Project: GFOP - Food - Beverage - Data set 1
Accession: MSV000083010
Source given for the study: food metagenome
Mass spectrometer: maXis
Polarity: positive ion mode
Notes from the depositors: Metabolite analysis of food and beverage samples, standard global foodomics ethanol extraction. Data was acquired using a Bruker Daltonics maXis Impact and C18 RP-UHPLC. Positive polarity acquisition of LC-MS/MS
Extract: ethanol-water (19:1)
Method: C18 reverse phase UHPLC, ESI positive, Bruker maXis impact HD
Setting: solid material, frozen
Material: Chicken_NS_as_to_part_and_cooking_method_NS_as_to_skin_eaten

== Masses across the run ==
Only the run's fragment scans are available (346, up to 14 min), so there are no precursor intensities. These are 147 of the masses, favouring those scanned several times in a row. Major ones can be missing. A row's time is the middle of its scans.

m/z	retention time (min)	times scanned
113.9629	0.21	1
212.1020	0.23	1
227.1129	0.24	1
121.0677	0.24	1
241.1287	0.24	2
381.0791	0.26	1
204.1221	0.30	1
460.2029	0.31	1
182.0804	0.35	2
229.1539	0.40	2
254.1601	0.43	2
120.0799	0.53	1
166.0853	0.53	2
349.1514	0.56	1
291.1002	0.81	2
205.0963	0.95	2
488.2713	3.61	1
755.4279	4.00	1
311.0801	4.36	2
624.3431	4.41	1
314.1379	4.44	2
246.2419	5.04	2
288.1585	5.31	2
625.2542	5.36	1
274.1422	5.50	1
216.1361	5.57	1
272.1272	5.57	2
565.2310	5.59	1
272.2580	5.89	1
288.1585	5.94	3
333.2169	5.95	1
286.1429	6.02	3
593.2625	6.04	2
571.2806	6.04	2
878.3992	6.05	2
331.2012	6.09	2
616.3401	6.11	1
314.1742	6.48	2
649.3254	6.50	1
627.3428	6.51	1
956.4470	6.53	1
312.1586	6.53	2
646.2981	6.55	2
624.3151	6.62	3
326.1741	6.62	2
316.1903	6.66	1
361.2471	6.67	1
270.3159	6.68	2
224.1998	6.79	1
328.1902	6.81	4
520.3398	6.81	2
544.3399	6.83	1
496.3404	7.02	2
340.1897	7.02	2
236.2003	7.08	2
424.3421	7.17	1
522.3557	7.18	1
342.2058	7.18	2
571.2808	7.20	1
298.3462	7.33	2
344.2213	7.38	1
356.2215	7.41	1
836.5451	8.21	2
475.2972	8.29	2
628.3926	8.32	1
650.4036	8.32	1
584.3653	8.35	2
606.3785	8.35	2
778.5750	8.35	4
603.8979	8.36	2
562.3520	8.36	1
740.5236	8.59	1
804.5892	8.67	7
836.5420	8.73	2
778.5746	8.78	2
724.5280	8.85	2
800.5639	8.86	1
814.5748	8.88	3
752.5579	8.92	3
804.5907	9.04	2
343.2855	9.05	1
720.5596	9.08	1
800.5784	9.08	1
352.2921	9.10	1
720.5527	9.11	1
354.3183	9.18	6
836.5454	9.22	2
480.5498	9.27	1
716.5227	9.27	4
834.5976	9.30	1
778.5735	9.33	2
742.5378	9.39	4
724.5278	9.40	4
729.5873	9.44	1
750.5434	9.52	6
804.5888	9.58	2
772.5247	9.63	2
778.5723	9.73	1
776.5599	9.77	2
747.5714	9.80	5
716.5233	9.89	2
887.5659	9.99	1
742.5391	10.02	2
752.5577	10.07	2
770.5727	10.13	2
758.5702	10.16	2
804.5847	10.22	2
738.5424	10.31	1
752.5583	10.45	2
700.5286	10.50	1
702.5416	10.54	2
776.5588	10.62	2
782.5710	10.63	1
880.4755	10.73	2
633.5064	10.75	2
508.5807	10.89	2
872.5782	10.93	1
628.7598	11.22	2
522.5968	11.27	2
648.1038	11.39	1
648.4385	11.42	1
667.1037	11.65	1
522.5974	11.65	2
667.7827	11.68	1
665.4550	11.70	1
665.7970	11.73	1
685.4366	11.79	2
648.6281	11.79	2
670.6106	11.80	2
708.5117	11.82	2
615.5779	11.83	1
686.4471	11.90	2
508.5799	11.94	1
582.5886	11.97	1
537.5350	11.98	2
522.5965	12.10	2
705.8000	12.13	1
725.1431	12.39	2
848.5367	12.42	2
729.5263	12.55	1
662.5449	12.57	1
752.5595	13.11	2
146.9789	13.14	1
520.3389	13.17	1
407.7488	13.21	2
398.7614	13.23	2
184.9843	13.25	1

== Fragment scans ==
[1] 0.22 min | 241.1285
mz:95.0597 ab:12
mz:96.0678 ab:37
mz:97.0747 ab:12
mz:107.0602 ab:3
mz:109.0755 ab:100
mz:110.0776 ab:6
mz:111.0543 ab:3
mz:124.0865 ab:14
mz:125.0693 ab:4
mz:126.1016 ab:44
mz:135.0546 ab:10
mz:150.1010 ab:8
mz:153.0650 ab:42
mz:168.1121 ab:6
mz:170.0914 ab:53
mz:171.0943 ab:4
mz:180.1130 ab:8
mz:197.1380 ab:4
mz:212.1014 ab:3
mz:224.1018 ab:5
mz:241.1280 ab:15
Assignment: [M+H]+ of Anserine (C10H16N4O3); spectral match. Cn1cncc1CC(N=C(O)CCN)C(=O)O. Compound class: Organic acids and derivatives / Peptidomimetics.
Peaks: 95.0597: C5H7N2+ from *Cc1cncn1C; 97.0747: C5H9N2+ from *Cc1cncn1C; 107.0602: C6H7N2+; 109.0755: C6H9N2+; 111.0543: C5H7N2O+; 124.0865: C6H10N3+; 125.0693: C6H9N2O+; 126.1016: C6H12N3+; 135.0546: C7H7N2O+; 150.1010: C8H12N3+ (loss of C2H5NO3); 153.0650: C7H9N2O2+ from *C(Cc1cncn1C)C(=O)O; 168.1121: C8H14N3O+ (loss of C2H3NO2); 170.0914: C7H12N3O2+ (loss of C3H5NO); 180.1130: C9H14N3O+ (loss of CH3NO2); 197.1380: C9H17N4O+ (loss of CO2); 212.1014: C9H14N3O3+ (loss of CH3N); 224.1018: C10H14N3O3+ (loss of NH3); 241.1280: precursor

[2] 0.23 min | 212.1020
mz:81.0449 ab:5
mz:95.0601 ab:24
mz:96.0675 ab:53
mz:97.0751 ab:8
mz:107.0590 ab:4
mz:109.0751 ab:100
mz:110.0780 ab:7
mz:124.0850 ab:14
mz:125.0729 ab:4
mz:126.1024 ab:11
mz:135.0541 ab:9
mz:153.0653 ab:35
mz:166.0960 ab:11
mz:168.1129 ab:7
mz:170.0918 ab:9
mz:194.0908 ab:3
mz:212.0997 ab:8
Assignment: [M+H]+ of C9H13N3O3, probably N-Acetyl-3-methylhistidine, CC(=O)NC(Cc1cncn1C)C(=O)O. Confidence 0.78. Likely class: Carboxylic acids and derivatives.
Possible structures for C9H13N3O3 [M+H]+ (probability): N-Acetyl-3-methylhistidine, CC(=O)NC(Cc1cncn1C)C(=O)O: 78%; N-Acetyl-1-methyl-histidine, CC(=O)NC(Cc1cn(C)cn1)C(=O)O: 3%; something else: 19%
Peaks: 81.0449: C4H5N2+ from *c1cncn1C; 95.0601: C5H7N2+ from *Cc1cncn1C; 97.0751: C5H9N2+ from *Cc1cncn1C; 107.0590: C6H7N2+; 109.0751: C6H9N2+; 124.0850: C6H10N3+ (loss of C3H4O3); 126.1024: C6H12N3+ (loss of C3H2O3); 135.0541: C7H7N2O+ (loss of C2H7NO2); 153.0653: C7H9N2O2+ from *C(Cc1cncn1C)C(=O)O; 166.0960: C8H12N3O+ (loss of CH2O2); 168.1129: C8H14N3O+ (loss of CO2); 170.0918: C7H12N3O2+ (loss of C2H2O); 212.0997: precursor

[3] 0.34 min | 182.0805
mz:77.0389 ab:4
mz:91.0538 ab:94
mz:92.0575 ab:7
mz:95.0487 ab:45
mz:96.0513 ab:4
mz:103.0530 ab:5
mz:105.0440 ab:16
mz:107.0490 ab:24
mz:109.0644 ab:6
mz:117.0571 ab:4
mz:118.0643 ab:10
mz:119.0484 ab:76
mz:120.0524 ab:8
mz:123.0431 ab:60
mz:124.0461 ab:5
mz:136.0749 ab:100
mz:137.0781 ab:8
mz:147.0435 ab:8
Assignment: [M+H]+ of Tyrosine (C9H11NO3); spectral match. NC(Cc1ccc(O)cc1)C(=O)O. (Organic acids and derivatives > Carboxylic acids and derivatives).
Peaks: 77.0389: C6H5+ phenyl; 91.0538: C7H7+ benzyl/tropylium; 95.0487: C6H7O+ from *c1ccc(O)cc1; 103.0530: C8H7+ (loss of CH5NO3); 107.0490: C7H7O+ hydroxybenzyl; 109.0644: C7H9O+ from *Cc1ccc(O)cc1; 118.0643: C8H8N+ (loss of CH2O2 + H2O); 119.0484: C8H7O+ (loss of CH5NO2); 123.0431: C7H7O2+ (loss of C2H5NO); 136.0749: C8H10NO+ tyrosine immonium; 147.0435: C9H7O2+ (loss of H2O + NH3)

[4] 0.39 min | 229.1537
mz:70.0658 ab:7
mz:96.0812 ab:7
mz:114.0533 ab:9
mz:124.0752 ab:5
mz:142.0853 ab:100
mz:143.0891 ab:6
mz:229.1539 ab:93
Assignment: [M]+ of C11H21N2O3; best candidate, uncertain: Tmap, CC(C(=O)N1CCCC1C(=O)[O-])[N+](C)(C)C. Confidence 0.69.
Possible structures (probability): Tmap, CC(C(=O)N1CCCC1C(=O)[O-])[N+](C)(C)C as [M]+: 69%; C[N+](C)(C)CCC(=O)N1CCCC1C(=O)O as [M]+ (in silico): 3%; something else: 28%
Peaks: 70.0658: C4H8N+; 96.0812: C6H10N+; 114.0533: C5H8NO2+; 124.0752: C7H10NO+; 142.0853: C7H12NO2+ (loss of C4H9NO); 229.1539: precursor

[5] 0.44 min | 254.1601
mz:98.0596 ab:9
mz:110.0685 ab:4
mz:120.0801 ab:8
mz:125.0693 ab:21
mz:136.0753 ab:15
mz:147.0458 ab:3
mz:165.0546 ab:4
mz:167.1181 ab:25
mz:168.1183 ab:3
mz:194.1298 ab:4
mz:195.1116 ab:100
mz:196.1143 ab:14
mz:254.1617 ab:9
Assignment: [M+H]+ of C11H19N5O2; a weak lead is Verpacamide A, NC(N)=NCCCC1NC(=O)C2CCCN2C1=O or something close to it. Confidence 0.70. Likely class: Carboxylic acids and derivatives.
Peaks: 98.0596: C5H8NO+; 120.0801: C8H10N+; 125.0693: C6H9N2O+; 136.0753: C8H10NO+; 167.1181: C9H15N2O+ (loss of C2H5N3O); 195.1116: C10H15N2O2+ (loss of CH5N3); 254.1617: precursor

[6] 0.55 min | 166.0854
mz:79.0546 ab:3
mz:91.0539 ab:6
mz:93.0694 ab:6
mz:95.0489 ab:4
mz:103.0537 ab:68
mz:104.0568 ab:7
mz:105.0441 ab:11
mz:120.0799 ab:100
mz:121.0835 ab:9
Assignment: C9H11NO2, seen as [M+H]+. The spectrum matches Phenylalanine, NC(Cc1ccccc1)C(=O)O (MSI level 2). (Carboxylic acids and derivatives).
Peaks: 79.0546: C6H7+ from *c1ccccc1; 91.0539: C7H7+ benzyl/tropylium; 93.0694: C7H9+ from *Cc1ccccc1; 95.0489: C6H7O+ (loss of C3H5NO); 103.0537: C8H7+ (loss of CH5NO2); 120.0799: C8H10N+ phenylalanine immonium

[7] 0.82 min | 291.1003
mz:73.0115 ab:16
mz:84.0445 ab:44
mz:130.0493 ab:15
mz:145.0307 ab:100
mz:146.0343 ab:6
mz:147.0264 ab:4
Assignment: Level 2: Glutamyl-S-allylcysteine | C11H18N2O5S | [M+H]+ | C=CCSCC(NC(=O)CCC(N)C(=O)O)C(=O)O. Class: Organic acids and derivatives > Carboxylic acids and derivatives.
Peaks: 73.0115: C3H5S+; 84.0445: C4H6NO+; 130.0493: C5H8NO3+ from *C(=O)CCC(N)C(=O)O; 145.0307: C6H9O2S+ from *C(CSCC=C)C(=O)O

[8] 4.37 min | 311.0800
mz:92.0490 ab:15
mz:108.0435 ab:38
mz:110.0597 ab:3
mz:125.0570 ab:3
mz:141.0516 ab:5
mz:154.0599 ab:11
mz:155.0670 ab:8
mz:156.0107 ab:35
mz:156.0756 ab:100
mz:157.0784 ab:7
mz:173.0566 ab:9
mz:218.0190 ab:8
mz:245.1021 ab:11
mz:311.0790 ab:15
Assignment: [M+H]+ of C12H14N4O4S, probably Sulfadimethoxine, COc1cc(NS(=O)(=O)c2ccc(N)cc2)nc(OC)n1. Confidence 0.79. Likely class: Benzene and substituted derivatives.
Possible structures for C12H14N4O4S [M+H]+ (probability): Sulfadimethoxine, COc1cc(NS(=O)(=O)c2ccc(N)cc2)nc(OC)n1: 79%; sulphamoprine, COc1cc(OC)nc(NS(=O)(=O)c2ccc(N)cc2)n1: 9%; Sulfadoxine, COc1ncnc(NS(=O)(=O)c2ccc(N)cc2)c1OC: 5%; something else: 7%
Peaks: 92.0490: C6H6N+ from *c1ccc(N)cc1; 108.0435: C6H6NO+; 154.0599: C6H8N3O2+ from *Nc1cc(OC)nc(OC)n1; 156.0107: C6H6NO2S+ from *S(=O)(=O)c1ccc(N)cc1; 156.0756: C6H10N3O2+ from *Nc1cc(OC)nc(OC)n1; 245.1021: C12H13N4O2+ (loss of H2O2S); 311.0790: precursor

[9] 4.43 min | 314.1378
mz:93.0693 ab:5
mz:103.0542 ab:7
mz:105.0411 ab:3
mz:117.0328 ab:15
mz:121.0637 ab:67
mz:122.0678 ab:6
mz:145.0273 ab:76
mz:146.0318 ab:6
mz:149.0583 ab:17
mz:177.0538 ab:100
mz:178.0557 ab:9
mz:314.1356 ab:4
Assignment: [M+H]+ of feruloyltyramine (C18H19NO4); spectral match. COc1cc(C=CC(=O)NCCc2ccc(O)cc2)ccc1O. Belongs to Phenols.
Peaks: 93.0693: C7H9+; 103.0542: C8H7+; 117.0328: C8H5O+; 121.0637: C8H9O+ from *CCc1ccc(O)cc1; 145.0273: C9H5O2+; 149.0583: C9H9O2+ from *C=Cc1ccc(O)c(OC)c1; 177.0538: C10H9O3+ feruloyl acylium; 314.1356: precursor

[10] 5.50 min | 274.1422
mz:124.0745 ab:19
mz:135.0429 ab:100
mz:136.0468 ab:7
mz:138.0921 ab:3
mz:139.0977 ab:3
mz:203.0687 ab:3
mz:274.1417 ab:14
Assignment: [M+H]+ of C16H19NO3, probably Piperamide-C5:1, O=C(C=CCCc1ccc2c(c1)OCO2)N1CCCC1. Confidence 0.71. Likely class: Benzodioxoles.
Possible structures for C16H19NO3 [M+H]+ (probability): Piperamide-C5:1, O=C(C=CCCc1ccc2c(c1)OCO2)N1CCCC1: 71%; something else: 29%
Peaks: 124.0745: C7H10NO+ from *C=CC(=O)N1CCCC1; 135.0429: C8H7O2+ methylenedioxybenzyl or methoxybenzoyl; 274.1417: precursor

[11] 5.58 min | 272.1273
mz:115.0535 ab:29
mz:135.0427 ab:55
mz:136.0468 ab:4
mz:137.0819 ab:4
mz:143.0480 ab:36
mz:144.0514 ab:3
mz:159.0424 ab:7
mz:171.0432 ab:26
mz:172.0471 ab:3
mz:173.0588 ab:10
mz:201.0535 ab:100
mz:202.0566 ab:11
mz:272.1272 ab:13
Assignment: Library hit: Piperyline; C16H17NO3; [M+H]+; O=C(C=CC=Cc1ccc2c(c1)OCO2)N1CCCC1. Belongs to Organoheterocyclic compounds / Benzodioxoles.
Peaks: 115.0535: C9H7+; 135.0427: C8H7O2+; 143.0480: C10H7O+; 159.0424: C10H7O2+; 171.0432: C11H7O2+; 173.0588: C11H9O2+ from *C=CC=Cc1ccc2c(c1)OCO2; 201.0535: C12H9O3+ from *C(=O)C=CC=Cc1ccc2c(c1)OCO2; 272.1272: precursor

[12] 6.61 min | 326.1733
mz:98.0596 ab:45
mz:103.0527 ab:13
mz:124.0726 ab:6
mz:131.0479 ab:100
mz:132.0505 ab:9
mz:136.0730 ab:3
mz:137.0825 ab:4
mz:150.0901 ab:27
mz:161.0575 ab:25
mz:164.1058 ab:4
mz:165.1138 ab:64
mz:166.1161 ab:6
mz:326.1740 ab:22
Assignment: [M+H]+ of C20H23NO3, probably O=C(C=CC=CCCC=Cc1ccc2c(c1)OCO2)N1CCCC1. Confidence 0.70. Likely class: Benzodioxoles.
Possible structures for C20H23NO3 [M+H]+ (probability): O=C(C=CC=CCCC=Cc1ccc2c(c1)OCO2)N1CCCC1: 70%; something else: 30%
Peaks: 98.0596: C5H8NO+ from *C(=O)N1CCCC1; 103.0527: C8H7+; 131.0479: C9H7O+; 150.0901: C9H12NO+ from *C=CC=CC(=O)N1CCCC1; 161.0575: C10H9O2+ from *CC=Cc1ccc2c(c1)OCO2; 326.1740: precursor

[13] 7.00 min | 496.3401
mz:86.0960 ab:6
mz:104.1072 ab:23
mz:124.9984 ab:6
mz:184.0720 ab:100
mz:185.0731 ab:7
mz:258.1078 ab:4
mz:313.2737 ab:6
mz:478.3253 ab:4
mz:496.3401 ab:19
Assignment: lysophosphatidylcholine; LPC 16:0; C24H50NO7P; [M+H]+.
Peaks: 86.0960: C5H12N+; 104.1072: C5H14NO+; 124.9984: C2H6O4P+; 313.2737: C19H37O3+; 478.3253: C24H49NO6P+ (loss of H2O); 496.3401: precursor

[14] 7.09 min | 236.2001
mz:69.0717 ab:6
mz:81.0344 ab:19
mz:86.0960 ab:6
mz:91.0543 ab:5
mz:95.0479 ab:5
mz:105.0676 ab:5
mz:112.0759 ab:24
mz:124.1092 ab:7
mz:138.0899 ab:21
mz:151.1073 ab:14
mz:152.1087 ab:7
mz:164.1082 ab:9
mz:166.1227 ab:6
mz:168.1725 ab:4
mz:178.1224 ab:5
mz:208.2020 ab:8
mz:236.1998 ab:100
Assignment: Likely the lipid FA 10:2 amide of piperidine (C15H25NO, [M+H]+). Confidence 0.74.
Peaks: 81.0344: C5H5O+; 86.0960: C5H12N+; 91.0543: C7H7+; 95.0479: C6H7O+; 105.0676: C8H9+; 112.0759: C6H10NO+; 138.0899: C8H12NO+ (loss of C7H14); 166.1227: C10H16NO+ (loss of C5H10); 168.1725: C11H22N+ (loss of C4H4O); 178.1224: C11H16NO+ (loss of C4H10); 236.1998: precursor

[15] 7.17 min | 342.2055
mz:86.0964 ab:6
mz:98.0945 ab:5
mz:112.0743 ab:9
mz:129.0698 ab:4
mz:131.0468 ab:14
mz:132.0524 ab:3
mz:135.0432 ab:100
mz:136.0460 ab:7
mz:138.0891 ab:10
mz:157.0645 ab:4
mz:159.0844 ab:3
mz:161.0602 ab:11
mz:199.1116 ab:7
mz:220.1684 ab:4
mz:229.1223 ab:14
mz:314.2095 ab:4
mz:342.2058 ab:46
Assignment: [M+H]+ of Pipernonaline (C21H27NO3); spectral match. O=C(C=CCCCCC=Cc1ccc2c(c1)OCO2)N1CCCCC1. Belongs to Organoheterocyclic compounds / Benzodioxoles.
Peaks: 86.0964: C5H12N+ from *N1CCCCC1; 98.0945: C6H12N+; 112.0743: C6H10NO+ from *C(=O)N1CCCCC1; 129.0698: C10H9+; 131.0468: C9H7O+; 135.0432: C8H7O2+; 138.0891: C8H12NO+ from *C=CC(=O)N1CCCCC1; 157.0645: C11H9O+; 161.0602: C10H9O2+ from *CC=Cc1ccc2c(c1)OCO2; 199.1116: C14H15O+; 220.1684: C14H22NO+ from *C=CCCCCC=CC(=O)N1CCCCC1; 229.1223: C15H17O2+ from *C=CCCCCC=Cc1ccc2c(c1)OCO2; 314.2095: C20H28NO2+ (loss of CO); 342.2058: precursor

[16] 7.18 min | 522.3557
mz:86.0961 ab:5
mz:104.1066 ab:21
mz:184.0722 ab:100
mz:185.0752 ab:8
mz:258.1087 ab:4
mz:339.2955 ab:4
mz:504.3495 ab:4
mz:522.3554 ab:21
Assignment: Fragments are those of a lysophosphatidylcholine. Mass fits LPC 18:1, C26H52NO7P, as [M+H]+. Double-bond position and branching are not determined.
Peaks: 86.0961: C5H12N+; 104.1066: C5H14NO+; 522.3554: precursor

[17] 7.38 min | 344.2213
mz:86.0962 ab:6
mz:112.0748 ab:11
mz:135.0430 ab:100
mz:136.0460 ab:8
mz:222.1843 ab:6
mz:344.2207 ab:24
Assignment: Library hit: Piperolein B; C21H29NO3; [M+H]+; O=C(CCCCCCC=Cc1ccc2c(c1)OCO2)N1CCCCC1. Class: Organoheterocyclic compounds > Benzodioxoles.
Peaks: 86.0962: C5H12N+ from *N1CCCCC1; 112.0748: C6H10NO+ from *C(=O)N1CCCCC1; 135.0430: C8H7O2+; 222.1843: C14H24NO+ from *C=CCCCCCCC(=O)N1CCCCC1; 344.2207: precursor

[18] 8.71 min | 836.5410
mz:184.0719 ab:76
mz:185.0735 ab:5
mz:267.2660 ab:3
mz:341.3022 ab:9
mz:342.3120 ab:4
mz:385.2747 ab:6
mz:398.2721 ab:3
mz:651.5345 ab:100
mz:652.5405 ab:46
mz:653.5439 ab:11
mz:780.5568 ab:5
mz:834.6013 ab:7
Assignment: Lipid: PS 40:6 (C46H78NO10P, [M+H]+).
Peaks: 341.3022: C21H41O3+; 342.3120: C24H40N+

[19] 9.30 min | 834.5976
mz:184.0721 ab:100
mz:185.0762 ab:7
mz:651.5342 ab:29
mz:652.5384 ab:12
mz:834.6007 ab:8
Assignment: Level 3: PC 40:6 | C48H84NO8P | [M+H]+.

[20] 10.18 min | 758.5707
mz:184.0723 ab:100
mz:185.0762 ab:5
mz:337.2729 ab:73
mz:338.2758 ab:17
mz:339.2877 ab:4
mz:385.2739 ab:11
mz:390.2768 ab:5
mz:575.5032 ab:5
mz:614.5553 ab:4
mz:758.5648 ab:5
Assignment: phosphatidylcholine; PC 34:2; C42H80NO8P; [M+H]+. Sum composition; the individual chains are not resolved.
Peaks: 337.2729: C21H37O3+; 339.2877: C21H39O3+; 385.2739: C25H37O3+; 575.5032: C37H67O4+; 758.5648: precursor

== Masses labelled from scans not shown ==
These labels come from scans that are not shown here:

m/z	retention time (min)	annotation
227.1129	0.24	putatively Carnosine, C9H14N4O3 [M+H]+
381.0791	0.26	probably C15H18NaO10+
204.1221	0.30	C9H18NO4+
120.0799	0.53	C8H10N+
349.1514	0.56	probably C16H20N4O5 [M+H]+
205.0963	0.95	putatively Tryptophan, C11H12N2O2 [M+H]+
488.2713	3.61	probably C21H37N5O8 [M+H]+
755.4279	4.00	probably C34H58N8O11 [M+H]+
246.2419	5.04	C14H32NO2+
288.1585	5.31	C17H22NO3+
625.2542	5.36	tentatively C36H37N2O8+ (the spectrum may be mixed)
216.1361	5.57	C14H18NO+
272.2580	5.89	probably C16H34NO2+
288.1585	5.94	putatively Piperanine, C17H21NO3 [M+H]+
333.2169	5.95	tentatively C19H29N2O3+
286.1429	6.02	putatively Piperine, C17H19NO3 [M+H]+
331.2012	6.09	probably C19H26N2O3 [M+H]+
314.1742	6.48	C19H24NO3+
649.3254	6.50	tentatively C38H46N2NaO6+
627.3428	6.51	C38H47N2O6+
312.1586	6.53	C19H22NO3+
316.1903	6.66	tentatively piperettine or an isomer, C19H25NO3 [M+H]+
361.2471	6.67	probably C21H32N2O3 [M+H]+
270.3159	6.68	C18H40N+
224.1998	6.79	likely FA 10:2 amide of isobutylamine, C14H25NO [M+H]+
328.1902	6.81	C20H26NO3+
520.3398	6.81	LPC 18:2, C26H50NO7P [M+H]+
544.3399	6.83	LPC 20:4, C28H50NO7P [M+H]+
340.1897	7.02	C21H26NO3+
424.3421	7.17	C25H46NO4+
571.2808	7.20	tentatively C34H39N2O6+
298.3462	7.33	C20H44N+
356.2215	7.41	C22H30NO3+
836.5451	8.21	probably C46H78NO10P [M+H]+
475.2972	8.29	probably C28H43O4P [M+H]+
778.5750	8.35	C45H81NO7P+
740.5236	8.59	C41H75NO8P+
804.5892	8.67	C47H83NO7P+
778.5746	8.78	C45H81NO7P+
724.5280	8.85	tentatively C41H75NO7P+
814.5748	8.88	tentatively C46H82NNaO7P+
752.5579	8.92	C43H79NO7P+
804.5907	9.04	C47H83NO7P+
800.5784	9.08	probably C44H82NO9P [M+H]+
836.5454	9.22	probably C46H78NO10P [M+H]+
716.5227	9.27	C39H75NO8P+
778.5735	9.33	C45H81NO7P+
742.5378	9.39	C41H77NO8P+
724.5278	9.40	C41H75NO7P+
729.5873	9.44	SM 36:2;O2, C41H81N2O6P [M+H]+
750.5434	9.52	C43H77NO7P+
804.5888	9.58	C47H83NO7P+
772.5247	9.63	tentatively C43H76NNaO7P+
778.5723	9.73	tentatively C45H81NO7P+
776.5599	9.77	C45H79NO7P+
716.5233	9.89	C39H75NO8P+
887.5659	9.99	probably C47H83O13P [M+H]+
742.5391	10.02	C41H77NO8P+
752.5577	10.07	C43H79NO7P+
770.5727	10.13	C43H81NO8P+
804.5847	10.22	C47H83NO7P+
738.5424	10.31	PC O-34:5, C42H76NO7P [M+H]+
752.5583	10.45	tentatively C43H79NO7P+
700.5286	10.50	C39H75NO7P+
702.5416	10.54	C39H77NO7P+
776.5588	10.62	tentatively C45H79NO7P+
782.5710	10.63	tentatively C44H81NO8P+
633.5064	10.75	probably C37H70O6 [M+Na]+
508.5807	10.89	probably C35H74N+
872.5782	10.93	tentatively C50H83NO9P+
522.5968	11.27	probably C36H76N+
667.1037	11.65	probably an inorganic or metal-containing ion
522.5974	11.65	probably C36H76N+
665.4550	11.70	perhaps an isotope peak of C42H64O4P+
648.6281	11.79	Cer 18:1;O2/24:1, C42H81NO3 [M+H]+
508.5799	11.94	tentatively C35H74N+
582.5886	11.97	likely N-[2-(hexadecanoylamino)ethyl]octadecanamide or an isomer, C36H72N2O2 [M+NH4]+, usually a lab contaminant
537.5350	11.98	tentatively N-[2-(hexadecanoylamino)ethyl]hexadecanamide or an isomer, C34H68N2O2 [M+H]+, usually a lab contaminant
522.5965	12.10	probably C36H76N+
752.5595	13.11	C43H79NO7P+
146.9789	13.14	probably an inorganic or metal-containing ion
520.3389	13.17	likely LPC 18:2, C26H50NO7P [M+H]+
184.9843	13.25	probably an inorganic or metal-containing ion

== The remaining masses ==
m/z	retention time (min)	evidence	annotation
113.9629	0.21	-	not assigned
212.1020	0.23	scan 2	likely N-Acetyl-3-methylhistidine, C9H13N3O3 [M+H]+
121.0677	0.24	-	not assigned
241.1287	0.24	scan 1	putatively Anserine, C10H16N4O3 [M+H]+
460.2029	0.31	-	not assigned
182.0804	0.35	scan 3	putatively Tyrosine, C9H11NO3 [M+H]+
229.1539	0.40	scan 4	tentatively Tmap, C11H21N2O3 [M]+
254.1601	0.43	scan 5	tentatively Verpacamide A or an isomer, C11H19N5O2 [M+H]+
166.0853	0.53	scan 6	putatively Phenylalanine, C9H11NO2 [M+H]+
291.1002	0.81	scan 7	putatively Glutamyl-S-allylcysteine, C11H18N2O5S [M+H]+
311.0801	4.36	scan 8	likely Sulfadimethoxine, C12H14N4O4S [M+H]+, often an added standard
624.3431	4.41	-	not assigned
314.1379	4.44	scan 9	putatively feruloyltyramine, C18H19NO4 [M+H]+
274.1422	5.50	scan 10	likely Piperamide-C5:1, C16H19NO3 [M+H]+
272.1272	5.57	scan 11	putatively Piperyline, C16H17NO3 [M+H]+
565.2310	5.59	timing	probably [2M+Na]+ of the molecule that gives 272.1272 (putatively Piperyline)
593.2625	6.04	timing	probably [2M+Na]+ of the molecule that gives 286.1429 (putatively Piperine)
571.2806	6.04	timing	probably [2M+H]+ of the molecule that gives 286.1429 (putatively Piperine)
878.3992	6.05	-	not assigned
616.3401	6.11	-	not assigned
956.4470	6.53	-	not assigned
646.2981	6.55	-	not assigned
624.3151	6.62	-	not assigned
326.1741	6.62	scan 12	likely O=C(C=CC=CCCC=Cc1ccc2c(c1)OCO2)N1CCCC1, C20H23NO3 [M+H]+
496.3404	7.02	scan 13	LPC 16:0, C24H50NO7P [M+H]+
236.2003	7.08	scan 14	likely FA 10:2 amide of piperidine, C15H25NO [M+H]+
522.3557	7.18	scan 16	LPC 18:1, C26H52NO7P [M+H]+
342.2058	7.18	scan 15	putatively Pipernonaline, C21H27NO3 [M+H]+
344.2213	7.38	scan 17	putatively Piperolein B, C21H29NO3 [M+H]+
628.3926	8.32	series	likely a PEG-type polymer or detergent, in a series with steps of C2H4O
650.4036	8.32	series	likely a PEG-type polymer or detergent, in a series with steps of C2H4O
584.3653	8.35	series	likely a PEG-type polymer or detergent, in a series with steps of C2H4O
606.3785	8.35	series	likely a PEG-type polymer or detergent, in a series with steps of C2H4O
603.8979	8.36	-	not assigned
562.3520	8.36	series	likely a PEG-type polymer or detergent, in a series with steps of C2H4O
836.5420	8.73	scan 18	PS 40:6, C46H78NO10P [M+H]+
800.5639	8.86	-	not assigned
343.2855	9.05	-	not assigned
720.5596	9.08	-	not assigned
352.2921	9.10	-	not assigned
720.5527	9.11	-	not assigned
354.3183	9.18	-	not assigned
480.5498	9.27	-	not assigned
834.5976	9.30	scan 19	PC 40:6, C48H84NO8P [M+H]+
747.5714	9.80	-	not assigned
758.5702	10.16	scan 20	PC 34:2, C42H80NO8P [M+H]+
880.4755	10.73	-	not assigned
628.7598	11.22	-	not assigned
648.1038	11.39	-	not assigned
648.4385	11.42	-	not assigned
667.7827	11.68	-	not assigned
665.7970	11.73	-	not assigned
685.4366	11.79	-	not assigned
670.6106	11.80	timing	probably [M+Na]+ of the molecule that gives 648.6281 (Cer 18:1;O2/24:1)
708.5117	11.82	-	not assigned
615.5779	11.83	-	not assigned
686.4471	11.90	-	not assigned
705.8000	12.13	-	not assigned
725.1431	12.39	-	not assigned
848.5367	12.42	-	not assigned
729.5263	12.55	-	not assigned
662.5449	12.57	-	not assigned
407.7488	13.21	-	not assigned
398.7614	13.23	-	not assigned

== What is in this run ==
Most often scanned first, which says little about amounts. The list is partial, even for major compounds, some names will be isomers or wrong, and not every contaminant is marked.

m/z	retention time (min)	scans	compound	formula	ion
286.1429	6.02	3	putatively Piperine	C17H19NO3	[M+H]+
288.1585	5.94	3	putatively Piperanine	C17H21NO3	[M+H]+
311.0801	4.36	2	likely Sulfadimethoxine, often an added standard	C12H14N4O4S	[M+H]+
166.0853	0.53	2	putatively Phenylalanine	C9H11NO2	[M+H]+
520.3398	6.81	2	LPC 18:2	C26H50NO7P	[M+H]+
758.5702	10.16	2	PC 34:2	C42H80NO8P	[M+H]+
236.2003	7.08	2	likely FA 10:2 amide of piperidine	C15H25NO	[M+H]+
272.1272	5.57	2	putatively Piperyline	C16H17NO3	[M+H]+
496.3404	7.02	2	LPC 16:0	C24H50NO7P	[M+H]+
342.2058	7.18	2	putatively Pipernonaline	C21H27NO3	[M+H]+
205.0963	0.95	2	putatively Tryptophan	C11H12N2O2	[M+H]+
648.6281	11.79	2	Cer 18:1;O2/24:1	C42H81NO3	[M+H]+
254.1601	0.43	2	tentatively Verpacamide A or an isomer	C11H19N5O2	[M+H]+
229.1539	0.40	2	tentatively Tmap	C11H21N2O3	[M]+
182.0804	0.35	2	putatively Tyrosine	C9H11NO3	[M+H]+
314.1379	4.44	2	putatively feruloyltyramine	C18H19NO4	[M+H]+
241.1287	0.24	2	putatively Anserine	C10H16N4O3	[M+H]+
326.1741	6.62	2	likely O=C(C=CC=CCCC=Cc1ccc2c(c1)OCO2)N1CCCC1	C20H23NO3	[M+H]+
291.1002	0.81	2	putatively Glutamyl-S-allylcysteine	C11H18N2O5S	[M+H]+
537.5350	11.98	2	tentatively N-[2-(hexadecanoylamino)ethyl]hexadecanamide or an isomer, usually a lab contaminant	C34H68N2O2	[M+H]+
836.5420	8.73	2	PS 40:6	C46H78NO10P	[M+H]+
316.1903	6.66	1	tentatively piperettine or an isomer	C19H25NO3	[M+H]+
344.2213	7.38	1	putatively Piperolein B	C21H29NO3	[M+H]+
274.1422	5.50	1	likely Piperamide-C5:1	C16H19NO3	[M+H]+
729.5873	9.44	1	SM 36:2;O2	C41H81N2O6P	[M+H]+
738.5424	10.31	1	PC O-34:5	C42H76NO7P	[M+H]+
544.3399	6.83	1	LPC 20:4	C28H50NO7P	[M+H]+
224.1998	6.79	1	likely FA 10:2 amide of isobutylamine	C14H25NO	[M+H]+
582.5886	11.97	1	likely N-[2-(hexadecanoylamino)ethyl]octadecanamide or an isomer, usually a lab contaminant	C36H72N2O2	[M+NH4]+
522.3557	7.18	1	LPC 18:1	C26H52NO7P	[M+H]+
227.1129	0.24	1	putatively Carnosine	C9H14N4O3	[M+H]+
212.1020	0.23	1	likely N-Acetyl-3-methylhistidine	C9H13N3O3	[M+H]+
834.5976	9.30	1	PC 40:6	C48H84NO8P	[M+H]+